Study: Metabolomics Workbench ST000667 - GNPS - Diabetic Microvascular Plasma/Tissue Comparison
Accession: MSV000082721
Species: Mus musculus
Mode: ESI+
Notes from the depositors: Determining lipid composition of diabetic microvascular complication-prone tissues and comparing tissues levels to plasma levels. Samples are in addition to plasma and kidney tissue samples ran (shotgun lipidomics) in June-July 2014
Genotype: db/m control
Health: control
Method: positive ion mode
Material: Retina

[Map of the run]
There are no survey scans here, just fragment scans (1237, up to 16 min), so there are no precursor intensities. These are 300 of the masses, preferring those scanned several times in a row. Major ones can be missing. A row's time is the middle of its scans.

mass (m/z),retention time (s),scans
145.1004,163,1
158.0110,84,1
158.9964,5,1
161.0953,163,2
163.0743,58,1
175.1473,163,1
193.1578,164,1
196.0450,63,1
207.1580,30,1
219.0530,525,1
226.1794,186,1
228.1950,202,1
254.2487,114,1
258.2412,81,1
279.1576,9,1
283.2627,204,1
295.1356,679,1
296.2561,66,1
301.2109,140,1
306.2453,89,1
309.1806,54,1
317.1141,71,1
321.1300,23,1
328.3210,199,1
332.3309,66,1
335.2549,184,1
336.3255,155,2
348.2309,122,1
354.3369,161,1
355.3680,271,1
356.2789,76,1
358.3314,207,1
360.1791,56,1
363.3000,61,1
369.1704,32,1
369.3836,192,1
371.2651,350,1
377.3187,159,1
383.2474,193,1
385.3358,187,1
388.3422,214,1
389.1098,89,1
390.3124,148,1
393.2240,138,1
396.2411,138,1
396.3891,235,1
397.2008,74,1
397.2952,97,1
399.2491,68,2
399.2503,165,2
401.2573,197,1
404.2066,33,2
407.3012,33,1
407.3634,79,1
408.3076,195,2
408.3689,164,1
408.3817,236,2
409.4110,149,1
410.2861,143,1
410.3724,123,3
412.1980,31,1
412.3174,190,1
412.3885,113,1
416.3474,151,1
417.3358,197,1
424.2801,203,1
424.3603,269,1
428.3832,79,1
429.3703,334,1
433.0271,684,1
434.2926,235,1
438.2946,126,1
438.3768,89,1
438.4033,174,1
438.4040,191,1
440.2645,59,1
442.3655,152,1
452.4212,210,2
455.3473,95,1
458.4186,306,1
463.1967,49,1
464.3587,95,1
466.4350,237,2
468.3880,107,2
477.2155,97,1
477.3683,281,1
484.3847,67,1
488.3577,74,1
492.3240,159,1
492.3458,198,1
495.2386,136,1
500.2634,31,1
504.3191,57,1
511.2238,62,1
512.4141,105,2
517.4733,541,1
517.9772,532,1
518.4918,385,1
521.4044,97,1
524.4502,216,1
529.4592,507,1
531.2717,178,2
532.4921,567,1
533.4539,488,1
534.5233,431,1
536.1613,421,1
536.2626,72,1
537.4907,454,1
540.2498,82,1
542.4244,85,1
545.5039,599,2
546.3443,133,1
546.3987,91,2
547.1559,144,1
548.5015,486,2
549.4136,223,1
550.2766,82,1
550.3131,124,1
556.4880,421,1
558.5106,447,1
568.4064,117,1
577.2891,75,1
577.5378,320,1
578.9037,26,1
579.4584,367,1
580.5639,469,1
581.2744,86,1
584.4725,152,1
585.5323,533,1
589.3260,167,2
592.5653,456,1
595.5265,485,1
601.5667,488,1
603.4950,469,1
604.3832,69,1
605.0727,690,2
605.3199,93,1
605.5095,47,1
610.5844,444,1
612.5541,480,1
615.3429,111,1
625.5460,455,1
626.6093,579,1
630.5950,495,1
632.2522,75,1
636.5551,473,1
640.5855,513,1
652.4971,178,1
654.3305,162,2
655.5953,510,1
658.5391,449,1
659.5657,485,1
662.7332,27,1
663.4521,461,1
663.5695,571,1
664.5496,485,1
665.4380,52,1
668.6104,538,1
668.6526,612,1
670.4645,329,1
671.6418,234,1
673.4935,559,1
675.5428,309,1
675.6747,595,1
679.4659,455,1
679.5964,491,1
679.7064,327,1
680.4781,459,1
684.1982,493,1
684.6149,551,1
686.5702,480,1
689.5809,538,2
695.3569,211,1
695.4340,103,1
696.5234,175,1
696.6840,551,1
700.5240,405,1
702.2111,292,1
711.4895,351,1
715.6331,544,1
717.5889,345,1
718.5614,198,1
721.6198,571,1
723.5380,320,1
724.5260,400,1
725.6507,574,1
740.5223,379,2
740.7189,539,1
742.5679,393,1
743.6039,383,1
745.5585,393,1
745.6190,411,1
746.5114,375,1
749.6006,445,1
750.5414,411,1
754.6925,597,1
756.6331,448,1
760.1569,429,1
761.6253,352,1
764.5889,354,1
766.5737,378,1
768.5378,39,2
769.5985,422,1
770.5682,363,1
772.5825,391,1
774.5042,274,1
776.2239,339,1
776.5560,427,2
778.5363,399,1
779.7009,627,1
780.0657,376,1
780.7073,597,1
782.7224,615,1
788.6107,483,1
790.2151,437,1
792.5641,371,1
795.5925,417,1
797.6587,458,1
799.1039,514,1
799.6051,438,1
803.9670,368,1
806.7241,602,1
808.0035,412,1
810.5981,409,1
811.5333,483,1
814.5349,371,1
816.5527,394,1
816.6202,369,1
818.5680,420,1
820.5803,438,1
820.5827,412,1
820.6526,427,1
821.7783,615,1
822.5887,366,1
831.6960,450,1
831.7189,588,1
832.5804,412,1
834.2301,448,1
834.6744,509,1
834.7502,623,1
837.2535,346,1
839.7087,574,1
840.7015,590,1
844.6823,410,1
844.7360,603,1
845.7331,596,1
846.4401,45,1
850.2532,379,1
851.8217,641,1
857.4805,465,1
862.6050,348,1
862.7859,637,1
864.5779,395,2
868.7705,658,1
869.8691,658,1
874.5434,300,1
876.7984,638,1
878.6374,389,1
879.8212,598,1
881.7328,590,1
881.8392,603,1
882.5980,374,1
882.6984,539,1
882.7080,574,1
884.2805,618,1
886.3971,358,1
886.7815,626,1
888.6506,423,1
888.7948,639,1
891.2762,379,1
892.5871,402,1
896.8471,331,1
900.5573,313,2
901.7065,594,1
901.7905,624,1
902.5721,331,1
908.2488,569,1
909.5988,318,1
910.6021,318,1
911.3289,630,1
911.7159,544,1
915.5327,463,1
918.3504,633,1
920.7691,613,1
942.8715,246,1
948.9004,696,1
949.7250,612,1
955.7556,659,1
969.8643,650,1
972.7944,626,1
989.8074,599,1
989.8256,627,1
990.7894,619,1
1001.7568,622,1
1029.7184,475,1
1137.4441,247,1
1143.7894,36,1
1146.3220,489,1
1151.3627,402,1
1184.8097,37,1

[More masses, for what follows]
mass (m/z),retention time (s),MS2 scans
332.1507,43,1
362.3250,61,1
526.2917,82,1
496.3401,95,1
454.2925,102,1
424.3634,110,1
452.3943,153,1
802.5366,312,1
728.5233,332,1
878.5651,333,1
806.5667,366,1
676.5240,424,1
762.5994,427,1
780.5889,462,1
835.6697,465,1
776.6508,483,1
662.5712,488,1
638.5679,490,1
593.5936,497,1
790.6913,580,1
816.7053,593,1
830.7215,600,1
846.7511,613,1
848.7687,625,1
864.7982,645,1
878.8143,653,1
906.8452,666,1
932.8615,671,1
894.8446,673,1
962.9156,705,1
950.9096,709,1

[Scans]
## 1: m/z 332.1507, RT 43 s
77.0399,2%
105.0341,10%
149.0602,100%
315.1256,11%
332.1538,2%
Losses from the precursor: NH3 to 315.1256. [M+NH4]+ of C18H18O5, probably Diethylene glycol dibenzoate, O=C(OCCOCCOC(=O)c1ccccc1)c1ccccc1. Confidence 0.87.
Candidates for C18H18O5 [M+NH4]+, with the chance of each:
  Diethylene glycol dibenzoate, O=C(OCCOCCOC(=O)c1ccccc1)c1ccccc1, p=87%
  none of these, p=13%

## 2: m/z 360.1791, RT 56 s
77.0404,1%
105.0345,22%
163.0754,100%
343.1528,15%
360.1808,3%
Losses from the precursor: NH3 to 343.1528. Tentatively Di(propylene glycol) dibenzoate, CC(COCC(C)OC(=O)c1ccccc1)OC(=O)c1ccccc1 or a related isomer (C20H22O5, [M+NH4]+). Confidence 0.58.
Candidates for C20H22O5 [M+NH4]+, with the chance of each:
  Di(propylene glycol) dibenzoate, CC(COCC(C)OC(=O)c1ccccc1)OC(=O)c1ccccc1, p=40%
  3-(3-benzoyloxypropoxy)propyl benzoate, O=C(OCCCOCCCOC(=O)c1ccccc1)c1ccccc1, p=8%
  2-(2-benzoyloxypropoxy)propyl benzoate, CC(COC(=O)c1ccccc1)OCC(C)OC(=O)c1ccccc1, p=4%
  2-(1-benzoyloxypropan-2-yloxy)propyl benzoate, CC(COC(=O)c1ccccc1)OC(C)COC(=O)c1ccccc1, p=3%
  none of these, p=45%

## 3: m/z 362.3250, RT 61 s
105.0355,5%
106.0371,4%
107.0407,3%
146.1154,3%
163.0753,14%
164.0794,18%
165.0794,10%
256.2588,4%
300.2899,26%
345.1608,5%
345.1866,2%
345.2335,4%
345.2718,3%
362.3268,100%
Likely CCCCCCCCCCCCN(CCOCCO)CCOCCO or a close isomer (C20H43NO4, [M+H]+).

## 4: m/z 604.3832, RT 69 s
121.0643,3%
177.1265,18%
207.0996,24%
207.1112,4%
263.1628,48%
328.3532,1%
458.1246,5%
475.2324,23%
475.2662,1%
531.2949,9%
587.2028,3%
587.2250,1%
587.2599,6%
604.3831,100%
[M+NH4]+ of C34H50O8: Cc1cc(CCC(=O)OCCOCCOCCOC(=O)CCc2cc(C)c(O)c(C(C)(C)C)c2)cc(C(C)(C)C)c1O, or an isomer much like it. Confidence 0.95.
Candidates for C34H50O8 [M+NH4]+, with the chance of each:
  Cc1cc(CCC(=O)OCCOCCOCCOC(=O)CCc2cc(C)c(O)c(C(C)(C)C)c2)cc(C(C)(C)C)c1O, p=40%
  Cc1cc(O)c(C(C)(C)C)cc1CCC(=O)OCCOCCOCCOC(=O)CCc1cc(C(C)(C)C)c(O)cc1C, p=5%
  none of these, p=55%

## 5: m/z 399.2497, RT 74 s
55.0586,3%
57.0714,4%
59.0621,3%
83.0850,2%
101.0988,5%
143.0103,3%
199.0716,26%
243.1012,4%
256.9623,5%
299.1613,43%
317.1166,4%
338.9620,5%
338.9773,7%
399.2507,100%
Tentatively Tri(butoxyethyl)phosphate, CCCCOCCOP(=O)(OCCOCCCC)OCCOCCCC (C18H39O7P, [M+H]+). Confidence 0.62.
Candidates for C18H39O7P [M+H]+, with the chance of each:
  Tri(butoxyethyl)phosphate, CCCCOCCOP(=O)(OCCOCCCC)OCCOCCCC, p=62%
  none of these, p=38%

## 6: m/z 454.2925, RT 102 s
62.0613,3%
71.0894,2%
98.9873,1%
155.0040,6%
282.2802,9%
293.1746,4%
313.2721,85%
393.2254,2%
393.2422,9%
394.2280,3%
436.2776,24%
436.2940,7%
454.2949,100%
Level 3: LPE 16:0 | C21H44NO7P | [M+H]+.

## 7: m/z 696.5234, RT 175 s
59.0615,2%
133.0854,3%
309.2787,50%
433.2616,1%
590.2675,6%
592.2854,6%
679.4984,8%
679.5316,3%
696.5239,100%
Losses from the precursor: NH3 to 679.4984. Tentatively CCCCCCCCC=CCCCCCCCC(=O)OCCOCCOCCOCCOCCOCCOCCOCCOCCO or a related isomer (C36H70O11, [M+NH4]+). Confidence 0.57.

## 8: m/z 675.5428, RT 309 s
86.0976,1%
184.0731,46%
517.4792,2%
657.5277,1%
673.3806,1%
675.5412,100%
Fragments are those of a sphingomyelin. Mass fits SM 32:1;O2, C37H75N2O6P, as [M+H]+. Sum composition; the individual chains are not resolved.

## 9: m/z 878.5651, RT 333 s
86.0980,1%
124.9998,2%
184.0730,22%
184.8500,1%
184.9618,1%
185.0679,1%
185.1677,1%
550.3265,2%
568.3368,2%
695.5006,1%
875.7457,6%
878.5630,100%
Lipid: PC 44:12 (C52H80NO8P, [M+H]+). Sum composition; the individual chains are not resolved.

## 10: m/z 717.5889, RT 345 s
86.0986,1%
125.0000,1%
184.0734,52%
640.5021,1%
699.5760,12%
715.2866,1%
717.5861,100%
Level 3: SM 35:1;O2 | C40H81N2O6P | [M+H]+.

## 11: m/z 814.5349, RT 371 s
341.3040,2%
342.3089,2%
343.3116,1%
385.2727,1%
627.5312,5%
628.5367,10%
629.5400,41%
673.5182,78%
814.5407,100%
phosphatidylethanolamine; PE 42:9; C47H76NO8P; [M+H]+. Sum composition; the individual chains are not resolved.

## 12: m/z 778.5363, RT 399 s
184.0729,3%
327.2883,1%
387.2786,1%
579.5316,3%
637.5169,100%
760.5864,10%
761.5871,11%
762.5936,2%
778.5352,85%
Lipid: PE 39:6 (C44H76NO8P, [M+H]+).

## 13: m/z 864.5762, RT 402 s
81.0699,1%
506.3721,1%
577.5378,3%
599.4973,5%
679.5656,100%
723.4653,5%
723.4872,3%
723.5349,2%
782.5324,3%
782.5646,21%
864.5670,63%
[M+H]+ of PS 42:6, C48H82NO10P (rule-based lipid annotation).

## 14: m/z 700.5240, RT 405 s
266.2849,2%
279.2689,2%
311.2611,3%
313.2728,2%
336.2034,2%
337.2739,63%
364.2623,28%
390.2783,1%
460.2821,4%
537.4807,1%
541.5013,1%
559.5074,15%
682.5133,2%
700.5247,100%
Losses from the precursor: C2H8NO4P to 559.5074. A weak lead: PE O-34:3, C39H74NO7P, [M+H]+. Confidence 0.58.

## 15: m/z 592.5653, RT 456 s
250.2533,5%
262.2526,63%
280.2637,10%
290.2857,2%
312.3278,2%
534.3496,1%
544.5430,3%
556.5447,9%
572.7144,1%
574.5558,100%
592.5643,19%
Losses from the precursor: H2O to 574.5558. A weak lead: Cer 38:2;O2, C38H73NO3, [M+H]+. Confidence 0.59.

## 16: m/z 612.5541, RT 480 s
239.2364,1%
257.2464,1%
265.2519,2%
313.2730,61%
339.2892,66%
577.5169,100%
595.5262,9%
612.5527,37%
[M+NH4]+ of DG 16:0_18:1, C37H70O5 (rule-based lipid annotation).

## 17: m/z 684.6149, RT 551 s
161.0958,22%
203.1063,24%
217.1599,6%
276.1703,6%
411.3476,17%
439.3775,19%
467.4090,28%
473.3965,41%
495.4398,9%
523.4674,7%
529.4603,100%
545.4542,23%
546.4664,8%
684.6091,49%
triacylglycerol; TG 38:0; C41H78O6; [M+NH4]+.

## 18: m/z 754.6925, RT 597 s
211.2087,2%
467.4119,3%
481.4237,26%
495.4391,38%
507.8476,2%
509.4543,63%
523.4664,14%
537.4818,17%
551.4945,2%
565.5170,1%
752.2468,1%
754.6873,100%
[M+NH4]+ of TG 43:0, C46H88O6 (rule-based lipid annotation). Only the total of carbons and double bonds is known.

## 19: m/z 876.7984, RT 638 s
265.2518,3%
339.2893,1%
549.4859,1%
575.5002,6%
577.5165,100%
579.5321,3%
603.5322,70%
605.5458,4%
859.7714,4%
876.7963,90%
triacylglycerol; TG 52:2; C55H102O6; [M+NH4]+. Only the total of carbons and double bonds is known.

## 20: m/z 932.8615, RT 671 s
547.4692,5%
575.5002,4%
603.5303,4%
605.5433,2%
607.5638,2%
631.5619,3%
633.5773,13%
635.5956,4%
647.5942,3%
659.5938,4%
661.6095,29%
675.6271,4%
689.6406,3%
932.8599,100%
Level 3: TG 56:2 | C59H110O6 | [M+NH4]+.

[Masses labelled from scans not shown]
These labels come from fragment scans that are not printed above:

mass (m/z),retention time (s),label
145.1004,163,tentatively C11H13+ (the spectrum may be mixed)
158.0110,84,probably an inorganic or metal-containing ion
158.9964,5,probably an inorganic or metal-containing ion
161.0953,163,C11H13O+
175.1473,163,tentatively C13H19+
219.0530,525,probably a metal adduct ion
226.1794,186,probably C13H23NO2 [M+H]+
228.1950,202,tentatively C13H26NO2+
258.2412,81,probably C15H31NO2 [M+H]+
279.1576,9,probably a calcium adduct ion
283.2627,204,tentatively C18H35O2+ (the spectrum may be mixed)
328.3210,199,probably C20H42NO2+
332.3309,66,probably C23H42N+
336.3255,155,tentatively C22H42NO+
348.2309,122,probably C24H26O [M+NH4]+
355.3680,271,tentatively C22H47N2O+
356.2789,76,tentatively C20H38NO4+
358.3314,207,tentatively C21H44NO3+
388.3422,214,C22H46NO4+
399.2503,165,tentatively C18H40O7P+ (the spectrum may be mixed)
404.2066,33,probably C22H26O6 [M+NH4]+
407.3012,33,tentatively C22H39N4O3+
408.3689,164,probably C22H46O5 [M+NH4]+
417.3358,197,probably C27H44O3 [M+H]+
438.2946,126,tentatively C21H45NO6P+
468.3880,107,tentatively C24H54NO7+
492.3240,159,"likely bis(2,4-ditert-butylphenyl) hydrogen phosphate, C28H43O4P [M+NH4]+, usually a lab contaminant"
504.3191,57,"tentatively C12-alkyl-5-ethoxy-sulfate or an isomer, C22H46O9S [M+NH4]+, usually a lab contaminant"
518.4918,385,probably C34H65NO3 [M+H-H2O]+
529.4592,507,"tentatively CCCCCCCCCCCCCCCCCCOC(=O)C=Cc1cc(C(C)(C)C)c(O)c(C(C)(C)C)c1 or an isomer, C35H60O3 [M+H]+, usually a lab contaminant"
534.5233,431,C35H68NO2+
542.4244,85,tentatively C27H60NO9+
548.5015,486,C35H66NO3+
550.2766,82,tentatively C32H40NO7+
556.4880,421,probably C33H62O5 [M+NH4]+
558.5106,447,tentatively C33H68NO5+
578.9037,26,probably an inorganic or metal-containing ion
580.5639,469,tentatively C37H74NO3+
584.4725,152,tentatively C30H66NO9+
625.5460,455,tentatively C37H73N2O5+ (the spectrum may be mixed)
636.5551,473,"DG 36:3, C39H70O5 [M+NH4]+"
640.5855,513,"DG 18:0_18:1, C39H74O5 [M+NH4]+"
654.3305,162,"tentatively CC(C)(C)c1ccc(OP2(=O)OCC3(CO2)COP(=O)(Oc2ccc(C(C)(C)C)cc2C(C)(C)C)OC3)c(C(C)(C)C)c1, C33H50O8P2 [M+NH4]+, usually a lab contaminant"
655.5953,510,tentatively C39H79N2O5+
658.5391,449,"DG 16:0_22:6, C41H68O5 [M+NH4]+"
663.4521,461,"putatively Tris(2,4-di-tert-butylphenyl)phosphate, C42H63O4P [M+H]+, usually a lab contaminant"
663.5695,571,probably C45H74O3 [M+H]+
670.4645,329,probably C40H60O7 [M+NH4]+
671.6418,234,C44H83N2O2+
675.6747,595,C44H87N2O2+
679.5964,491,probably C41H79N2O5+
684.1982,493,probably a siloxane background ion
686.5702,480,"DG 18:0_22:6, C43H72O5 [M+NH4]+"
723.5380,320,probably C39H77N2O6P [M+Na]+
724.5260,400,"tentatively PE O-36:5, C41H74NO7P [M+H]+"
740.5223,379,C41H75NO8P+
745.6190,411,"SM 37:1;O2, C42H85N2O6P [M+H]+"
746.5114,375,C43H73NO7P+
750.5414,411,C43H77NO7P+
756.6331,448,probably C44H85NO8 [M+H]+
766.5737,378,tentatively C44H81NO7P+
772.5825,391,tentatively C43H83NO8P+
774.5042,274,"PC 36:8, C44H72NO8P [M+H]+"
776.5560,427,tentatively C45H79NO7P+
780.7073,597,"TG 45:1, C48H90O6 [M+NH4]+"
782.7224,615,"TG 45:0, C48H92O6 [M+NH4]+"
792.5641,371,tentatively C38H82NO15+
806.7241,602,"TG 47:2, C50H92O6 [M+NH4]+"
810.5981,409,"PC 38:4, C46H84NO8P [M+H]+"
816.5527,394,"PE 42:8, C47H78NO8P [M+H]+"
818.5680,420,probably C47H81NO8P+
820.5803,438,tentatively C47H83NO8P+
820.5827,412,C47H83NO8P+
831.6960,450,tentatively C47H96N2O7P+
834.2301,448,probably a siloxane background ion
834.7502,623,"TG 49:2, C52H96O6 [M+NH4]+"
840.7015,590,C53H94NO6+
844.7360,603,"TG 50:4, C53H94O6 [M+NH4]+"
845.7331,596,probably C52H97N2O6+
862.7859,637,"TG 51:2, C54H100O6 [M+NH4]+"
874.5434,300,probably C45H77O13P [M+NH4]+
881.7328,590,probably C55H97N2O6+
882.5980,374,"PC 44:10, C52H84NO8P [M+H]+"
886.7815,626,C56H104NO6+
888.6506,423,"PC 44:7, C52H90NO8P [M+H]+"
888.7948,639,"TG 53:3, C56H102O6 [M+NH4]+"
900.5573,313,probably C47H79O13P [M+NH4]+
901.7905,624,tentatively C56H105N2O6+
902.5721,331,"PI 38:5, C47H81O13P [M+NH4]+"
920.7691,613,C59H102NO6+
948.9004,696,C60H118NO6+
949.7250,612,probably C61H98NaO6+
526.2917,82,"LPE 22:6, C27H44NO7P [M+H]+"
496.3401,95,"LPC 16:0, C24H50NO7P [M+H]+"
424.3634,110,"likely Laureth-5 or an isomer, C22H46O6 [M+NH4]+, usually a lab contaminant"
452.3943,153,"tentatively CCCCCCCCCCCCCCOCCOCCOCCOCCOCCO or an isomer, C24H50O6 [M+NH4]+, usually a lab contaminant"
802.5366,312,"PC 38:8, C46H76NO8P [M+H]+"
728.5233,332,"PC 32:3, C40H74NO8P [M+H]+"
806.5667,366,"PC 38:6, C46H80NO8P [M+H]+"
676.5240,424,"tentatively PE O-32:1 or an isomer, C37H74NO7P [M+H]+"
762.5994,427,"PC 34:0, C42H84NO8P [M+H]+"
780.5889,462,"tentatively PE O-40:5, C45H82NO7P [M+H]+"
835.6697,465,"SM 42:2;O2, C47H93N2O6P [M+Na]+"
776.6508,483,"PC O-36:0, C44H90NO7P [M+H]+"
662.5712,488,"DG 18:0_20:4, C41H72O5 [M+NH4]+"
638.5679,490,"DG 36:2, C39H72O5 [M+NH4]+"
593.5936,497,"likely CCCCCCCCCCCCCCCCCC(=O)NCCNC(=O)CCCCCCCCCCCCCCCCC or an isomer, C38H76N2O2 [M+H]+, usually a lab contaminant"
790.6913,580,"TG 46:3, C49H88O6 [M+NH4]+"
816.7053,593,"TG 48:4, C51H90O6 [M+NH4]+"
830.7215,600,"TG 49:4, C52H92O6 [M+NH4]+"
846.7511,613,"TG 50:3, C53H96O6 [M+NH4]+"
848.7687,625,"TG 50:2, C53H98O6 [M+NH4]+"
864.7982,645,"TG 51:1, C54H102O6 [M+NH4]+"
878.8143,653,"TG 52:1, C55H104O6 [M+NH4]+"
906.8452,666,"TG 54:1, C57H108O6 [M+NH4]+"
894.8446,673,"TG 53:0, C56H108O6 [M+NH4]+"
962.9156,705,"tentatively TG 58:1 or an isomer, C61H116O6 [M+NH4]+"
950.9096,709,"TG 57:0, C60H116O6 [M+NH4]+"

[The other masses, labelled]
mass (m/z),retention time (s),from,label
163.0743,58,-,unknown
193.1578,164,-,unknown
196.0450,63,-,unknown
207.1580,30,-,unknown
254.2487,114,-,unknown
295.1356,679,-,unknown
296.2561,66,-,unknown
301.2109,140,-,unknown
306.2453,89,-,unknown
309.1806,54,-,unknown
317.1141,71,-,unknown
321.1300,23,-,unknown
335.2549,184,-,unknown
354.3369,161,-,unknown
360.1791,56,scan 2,"tentatively Di(propylene glycol) dibenzoate or an isomer, C20H22O5 [M+NH4]+, usually a lab contaminant"
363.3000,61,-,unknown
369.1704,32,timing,probably [M+H-H2O]+ of the molecule that gives 404.2066 (C22H26O6)
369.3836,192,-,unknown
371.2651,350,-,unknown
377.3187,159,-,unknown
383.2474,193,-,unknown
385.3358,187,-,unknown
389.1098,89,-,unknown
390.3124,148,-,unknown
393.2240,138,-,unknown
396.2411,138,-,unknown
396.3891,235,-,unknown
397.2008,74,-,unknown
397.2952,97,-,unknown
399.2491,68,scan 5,"tentatively Tri(butoxyethyl)phosphate, C18H39O7P [M+H]+, usually a lab contaminant"
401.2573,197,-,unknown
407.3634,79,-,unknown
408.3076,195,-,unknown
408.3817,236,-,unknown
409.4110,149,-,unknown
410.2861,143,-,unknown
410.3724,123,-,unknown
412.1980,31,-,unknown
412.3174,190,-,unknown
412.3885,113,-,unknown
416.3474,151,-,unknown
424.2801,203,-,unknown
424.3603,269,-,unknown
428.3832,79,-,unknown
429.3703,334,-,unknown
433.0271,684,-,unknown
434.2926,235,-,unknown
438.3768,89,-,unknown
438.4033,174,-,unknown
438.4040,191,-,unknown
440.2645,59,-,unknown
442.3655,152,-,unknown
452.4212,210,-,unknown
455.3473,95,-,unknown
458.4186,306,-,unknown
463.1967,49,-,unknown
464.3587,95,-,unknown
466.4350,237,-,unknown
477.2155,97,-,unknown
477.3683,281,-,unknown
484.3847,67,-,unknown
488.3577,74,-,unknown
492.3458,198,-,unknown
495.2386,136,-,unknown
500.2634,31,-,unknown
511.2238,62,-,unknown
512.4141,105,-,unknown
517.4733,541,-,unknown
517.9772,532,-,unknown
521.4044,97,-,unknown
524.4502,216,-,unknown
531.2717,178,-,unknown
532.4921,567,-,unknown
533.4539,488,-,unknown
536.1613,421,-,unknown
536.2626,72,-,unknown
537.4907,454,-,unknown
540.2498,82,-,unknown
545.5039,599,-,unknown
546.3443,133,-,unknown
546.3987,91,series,"likely a PEG-type polymer or detergent, one of a series 44.026 Da apart in neutral mass"
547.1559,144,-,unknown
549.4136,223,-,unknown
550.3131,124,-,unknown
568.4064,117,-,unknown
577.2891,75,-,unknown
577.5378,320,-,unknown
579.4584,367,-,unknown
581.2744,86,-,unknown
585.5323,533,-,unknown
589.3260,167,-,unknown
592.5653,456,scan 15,"tentatively Cer 38:2;O2, C38H73NO3 [M+H]+"
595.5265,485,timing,probably [M+H]+ of the molecule that gives 612.5541 (DG 16:0_18:1)
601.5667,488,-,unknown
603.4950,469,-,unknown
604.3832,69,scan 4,"Cc1cc(CCC(=O)OCCOCCOCCOC(=O)CCc2cc(C)c(O)c(C(C)(C)C)c2)cc(C(C)(C)C)c1O or an isomer, C34H50O8 [M+NH4]+, usually a lab contaminant"
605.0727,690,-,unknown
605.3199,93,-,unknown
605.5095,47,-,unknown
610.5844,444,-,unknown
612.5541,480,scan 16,"DG 16:0_18:1, C37H70O5 [M+NH4]+"
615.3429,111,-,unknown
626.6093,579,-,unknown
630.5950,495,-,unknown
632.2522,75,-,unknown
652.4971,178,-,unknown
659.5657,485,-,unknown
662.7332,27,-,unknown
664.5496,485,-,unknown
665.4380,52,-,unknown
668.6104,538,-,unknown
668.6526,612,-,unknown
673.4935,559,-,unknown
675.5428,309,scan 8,"SM 32:1;O2, C37H75N2O6P [M+H]+"
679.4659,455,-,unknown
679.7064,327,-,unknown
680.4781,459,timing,"probably [M+NH4]+ of the molecule that gives 663.4521 (putatively Tris(2,4-di-tert-butylphenyl)phosphate), usually a lab contaminant"
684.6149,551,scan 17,"TG 38:0, C41H78O6 [M+NH4]+"
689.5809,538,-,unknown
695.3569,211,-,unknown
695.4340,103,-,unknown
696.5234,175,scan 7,"tentatively CCCCCCCCC=CCCCCCCCC(=O)OCCOCCOCCOCCOCCOCCOCCOCCOCCO or an isomer, C36H70O11 [M+NH4]+, usually a lab contaminant"
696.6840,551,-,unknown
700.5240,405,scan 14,"tentatively PE O-34:3, C39H74NO7P [M+H]+"
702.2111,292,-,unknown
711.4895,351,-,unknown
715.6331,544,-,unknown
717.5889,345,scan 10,"SM 35:1;O2, C40H81N2O6P [M+H]+"
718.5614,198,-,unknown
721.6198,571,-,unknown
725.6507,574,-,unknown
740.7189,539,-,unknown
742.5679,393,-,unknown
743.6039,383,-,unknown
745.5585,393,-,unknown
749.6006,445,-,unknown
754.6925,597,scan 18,"TG 43:0, C46H88O6 [M+NH4]+"
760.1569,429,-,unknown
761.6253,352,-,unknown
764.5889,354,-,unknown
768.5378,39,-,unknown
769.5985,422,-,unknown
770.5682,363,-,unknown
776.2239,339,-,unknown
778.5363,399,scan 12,"PE 39:6, C44H76NO8P [M+H]+"
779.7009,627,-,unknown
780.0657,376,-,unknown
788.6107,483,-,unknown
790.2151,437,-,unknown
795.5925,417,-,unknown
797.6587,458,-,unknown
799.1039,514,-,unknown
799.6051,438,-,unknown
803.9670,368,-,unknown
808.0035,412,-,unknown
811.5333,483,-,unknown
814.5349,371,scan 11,"PE 42:9, C47H76NO8P [M+H]+"
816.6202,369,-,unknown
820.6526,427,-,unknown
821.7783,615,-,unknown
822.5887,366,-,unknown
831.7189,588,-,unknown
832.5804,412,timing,probably [M+Na]+ of the molecule that gives 810.5981 (PC 38:4)
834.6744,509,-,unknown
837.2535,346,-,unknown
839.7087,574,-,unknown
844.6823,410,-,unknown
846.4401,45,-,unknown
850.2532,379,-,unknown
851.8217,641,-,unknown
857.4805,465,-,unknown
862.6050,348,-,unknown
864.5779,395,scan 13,"PS 42:6, C48H82NO10P [M+H]+"
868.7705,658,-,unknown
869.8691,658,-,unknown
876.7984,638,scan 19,"TG 52:2, C55H102O6 [M+NH4]+"
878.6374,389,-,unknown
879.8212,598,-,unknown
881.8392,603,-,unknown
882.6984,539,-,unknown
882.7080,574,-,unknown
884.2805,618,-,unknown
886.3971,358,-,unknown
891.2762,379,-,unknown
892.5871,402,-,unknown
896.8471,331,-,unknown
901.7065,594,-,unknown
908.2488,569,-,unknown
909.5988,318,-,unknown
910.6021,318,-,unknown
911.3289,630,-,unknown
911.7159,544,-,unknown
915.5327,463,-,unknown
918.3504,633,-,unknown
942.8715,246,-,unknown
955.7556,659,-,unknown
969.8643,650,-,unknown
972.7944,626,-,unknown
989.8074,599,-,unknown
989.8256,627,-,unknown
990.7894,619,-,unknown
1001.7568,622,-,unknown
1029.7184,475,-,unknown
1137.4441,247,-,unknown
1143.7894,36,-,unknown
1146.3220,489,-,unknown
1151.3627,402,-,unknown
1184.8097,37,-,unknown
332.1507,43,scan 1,"likely Diethylene glycol dibenzoate, C18H18O5 [M+NH4]+, usually a lab contaminant"
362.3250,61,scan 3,"likely CCCCCCCCCCCCN(CCOCCO)CCOCCO or an isomer, C20H43NO4 [M+H]+, usually a lab contaminant"
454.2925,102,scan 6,"LPE 16:0, C21H44NO7P [M+H]+"
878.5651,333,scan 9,"PC 44:12, C52H80NO8P [M+H]+"
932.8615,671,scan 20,"TG 56:2, C59H110O6 [M+NH4]+"

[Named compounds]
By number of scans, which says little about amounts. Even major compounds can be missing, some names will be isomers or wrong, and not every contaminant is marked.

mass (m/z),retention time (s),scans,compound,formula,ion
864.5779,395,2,PS 42:6,C48H82NO10P,[M+H]+
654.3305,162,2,"tentatively CC(C)(C)c1ccc(OP2(=O)OCC3(CO2)COP(=O)(Oc2ccc(C(C)(C)C)cc2C(C)(C)C)OC3)c(C(C)(C)C)c1, usually a lab contaminant",C33H50O8P2,[M+NH4]+
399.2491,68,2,"tentatively Tri(butoxyethyl)phosphate, usually a lab contaminant",C18H39O7P,[M+H]+
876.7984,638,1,TG 52:2,C55H102O6,[M+NH4]+
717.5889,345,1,SM 35:1;O2,C40H81N2O6P,[M+H]+
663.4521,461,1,"putatively Tris(2,4-di-tert-butylphenyl)phosphate, usually a lab contaminant",C42H63O4P,[M+H]+
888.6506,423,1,PC 44:7,C52H90NO8P,[M+H]+
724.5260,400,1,tentatively PE O-36:5,C41H74NO7P,[M+H]+
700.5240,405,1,tentatively PE O-34:3,C39H74NO7P,[M+H]+
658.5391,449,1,DG 16:0_22:6,C41H68O5,[M+NH4]+
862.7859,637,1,TG 51:2,C54H100O6,[M+NH4]+
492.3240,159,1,"likely bis(2,4-ditert-butylphenyl) hydrogen phosphate, usually a lab contaminant",C28H43O4P,[M+NH4]+
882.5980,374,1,PC 44:10,C52H84NO8P,[M+H]+
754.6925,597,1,TG 43:0,C46H88O6,[M+NH4]+
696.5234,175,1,"tentatively CCCCCCCCC=CCCCCCCCC(=O)OCCOCCOCCOCCOCCOCCOCCOCCOCCO or an isomer, usually a lab contaminant",C36H70O11,[M+NH4]+
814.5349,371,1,PE 42:9,C47H76NO8P,[M+H]+
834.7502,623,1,TG 49:2,C52H96O6,[M+NH4]+
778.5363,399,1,PE 39:6,C44H76NO8P,[M+H]+
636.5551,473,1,DG 36:3,C39H70O5,[M+NH4]+
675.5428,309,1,SM 32:1;O2,C37H75N2O6P,[M+H]+
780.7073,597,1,TG 45:1,C48H90O6,[M+NH4]+
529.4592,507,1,"tentatively CCCCCCCCCCCCCCCCCCOC(=O)C=Cc1cc(C(C)(C)C)c(O)c(C(C)(C)C)c1 or an isomer, usually a lab contaminant",C35H60O3,[M+H]+
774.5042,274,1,PC 36:8,C44H72NO8P,[M+H]+
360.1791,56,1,"tentatively Di(propylene glycol) dibenzoate or an isomer, usually a lab contaminant",C20H22O5,[M+NH4]+
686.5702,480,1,DG 18:0_22:6,C43H72O5,[M+NH4]+
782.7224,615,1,TG 45:0,C48H92O6,[M+NH4]+
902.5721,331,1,PI 38:5,C47H81O13P,[M+NH4]+
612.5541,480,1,DG 16:0_18:1,C37H70O5,[M+NH4]+
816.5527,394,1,PE 42:8,C47H78NO8P,[M+H]+
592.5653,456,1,tentatively Cer 38:2;O2,C38H73NO3,[M+H]+
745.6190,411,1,SM 37:1;O2,C42H85N2O6P,[M+H]+
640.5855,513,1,DG 18:0_18:1,C39H74O5,[M+NH4]+
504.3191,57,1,"tentatively C12-alkyl-5-ethoxy-sulfate or an isomer, usually a lab contaminant",C22H46O9S,[M+NH4]+
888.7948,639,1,TG 53:3,C56H102O6,[M+NH4]+
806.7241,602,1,TG 47:2,C50H92O6,[M+NH4]+
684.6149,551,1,TG 38:0,C41H78O6,[M+NH4]+
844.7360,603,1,TG 50:4,C53H94O6,[M+NH4]+
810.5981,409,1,PC 38:4,C46H84NO8P,[M+H]+
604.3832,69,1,"Cc1cc(CCC(=O)OCCOCCOCCOC(=O)CCc2cc(C)c(O)c(C(C)(C)C)c2)cc(C(C)(C)C)c1O or an isomer, usually a lab contaminant",C34H50O8,[M+NH4]+
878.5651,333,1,PC 44:12,C52H80NO8P,[M+H]+
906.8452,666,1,TG 54:1,C57H108O6,[M+NH4]+
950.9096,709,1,TG 57:0,C60H116O6,[M+NH4]+
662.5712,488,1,DG 18:0_20:4,C41H72O5,[M+NH4]+
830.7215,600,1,TG 49:4,C52H92O6,[M+NH4]+
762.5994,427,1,PC 34:0,C42H84NO8P,[M+H]+
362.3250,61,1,"likely CCCCCCCCCCCCN(CCOCCO)CCOCCO or an isomer, usually a lab contaminant",C20H43NO4,[M+H]+
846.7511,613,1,TG 50:3,C53H96O6,[M+NH4]+
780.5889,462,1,tentatively PE O-40:5,C45H82NO7P,[M+H]+
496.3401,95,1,LPC 16:0,C24H50NO7P,[M+H]+
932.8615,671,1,TG 56:2,C59H110O6,[M+NH4]+
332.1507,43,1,"likely Diethylene glycol dibenzoate, usually a lab contaminant",C18H18O5,[M+NH4]+
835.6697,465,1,SM 42:2;O2,C47H93N2O6P,[M+Na]+
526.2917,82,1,LPE 22:6,C27H44NO7P,[M+H]+
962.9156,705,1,tentatively TG 58:1 or an isomer,C61H116O6,[M+NH4]+
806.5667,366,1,PC 38:6,C46H80NO8P,[M+H]+
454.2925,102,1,LPE 16:0,C21H44NO7P,[M+H]+
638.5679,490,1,DG 36:2,C39H72O5,[M+NH4]+
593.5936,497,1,"likely CCCCCCCCCCCCCCCCCC(=O)NCCNC(=O)CCCCCCCCCCCCCCCCC or an isomer, usually a lab contaminant",C38H76N2O2,[M+H]+
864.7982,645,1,TG 51:1,C54H102O6,[M+NH4]+
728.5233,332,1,PC 32:3,C40H74NO8P,[M+H]+
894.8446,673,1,TG 53:0,C56H108O6,[M+NH4]+
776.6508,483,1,PC O-36:0,C44H90NO7P,[M+H]+
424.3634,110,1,"likely Laureth-5 or an isomer, usually a lab contaminant",C22H46O6,[M+NH4]+
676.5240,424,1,tentatively PE O-32:1 or an isomer,C37H74NO7P,[M+H]+
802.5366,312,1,PC 38:8,C46H76NO8P,[M+H]+
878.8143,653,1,TG 52:1,C55H104O6,[M+NH4]+
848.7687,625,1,TG 50:2,C53H98O6,[M+NH4]+
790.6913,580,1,TG 46:3,C49H88O6,[M+NH4]+
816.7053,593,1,TG 48:4,C51H90O6,[M+NH4]+
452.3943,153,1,"tentatively CCCCCCCCCCCCCCOCCOCCOCCOCCOCCO or an isomer, usually a lab contaminant",C24H50O6,[M+NH4]+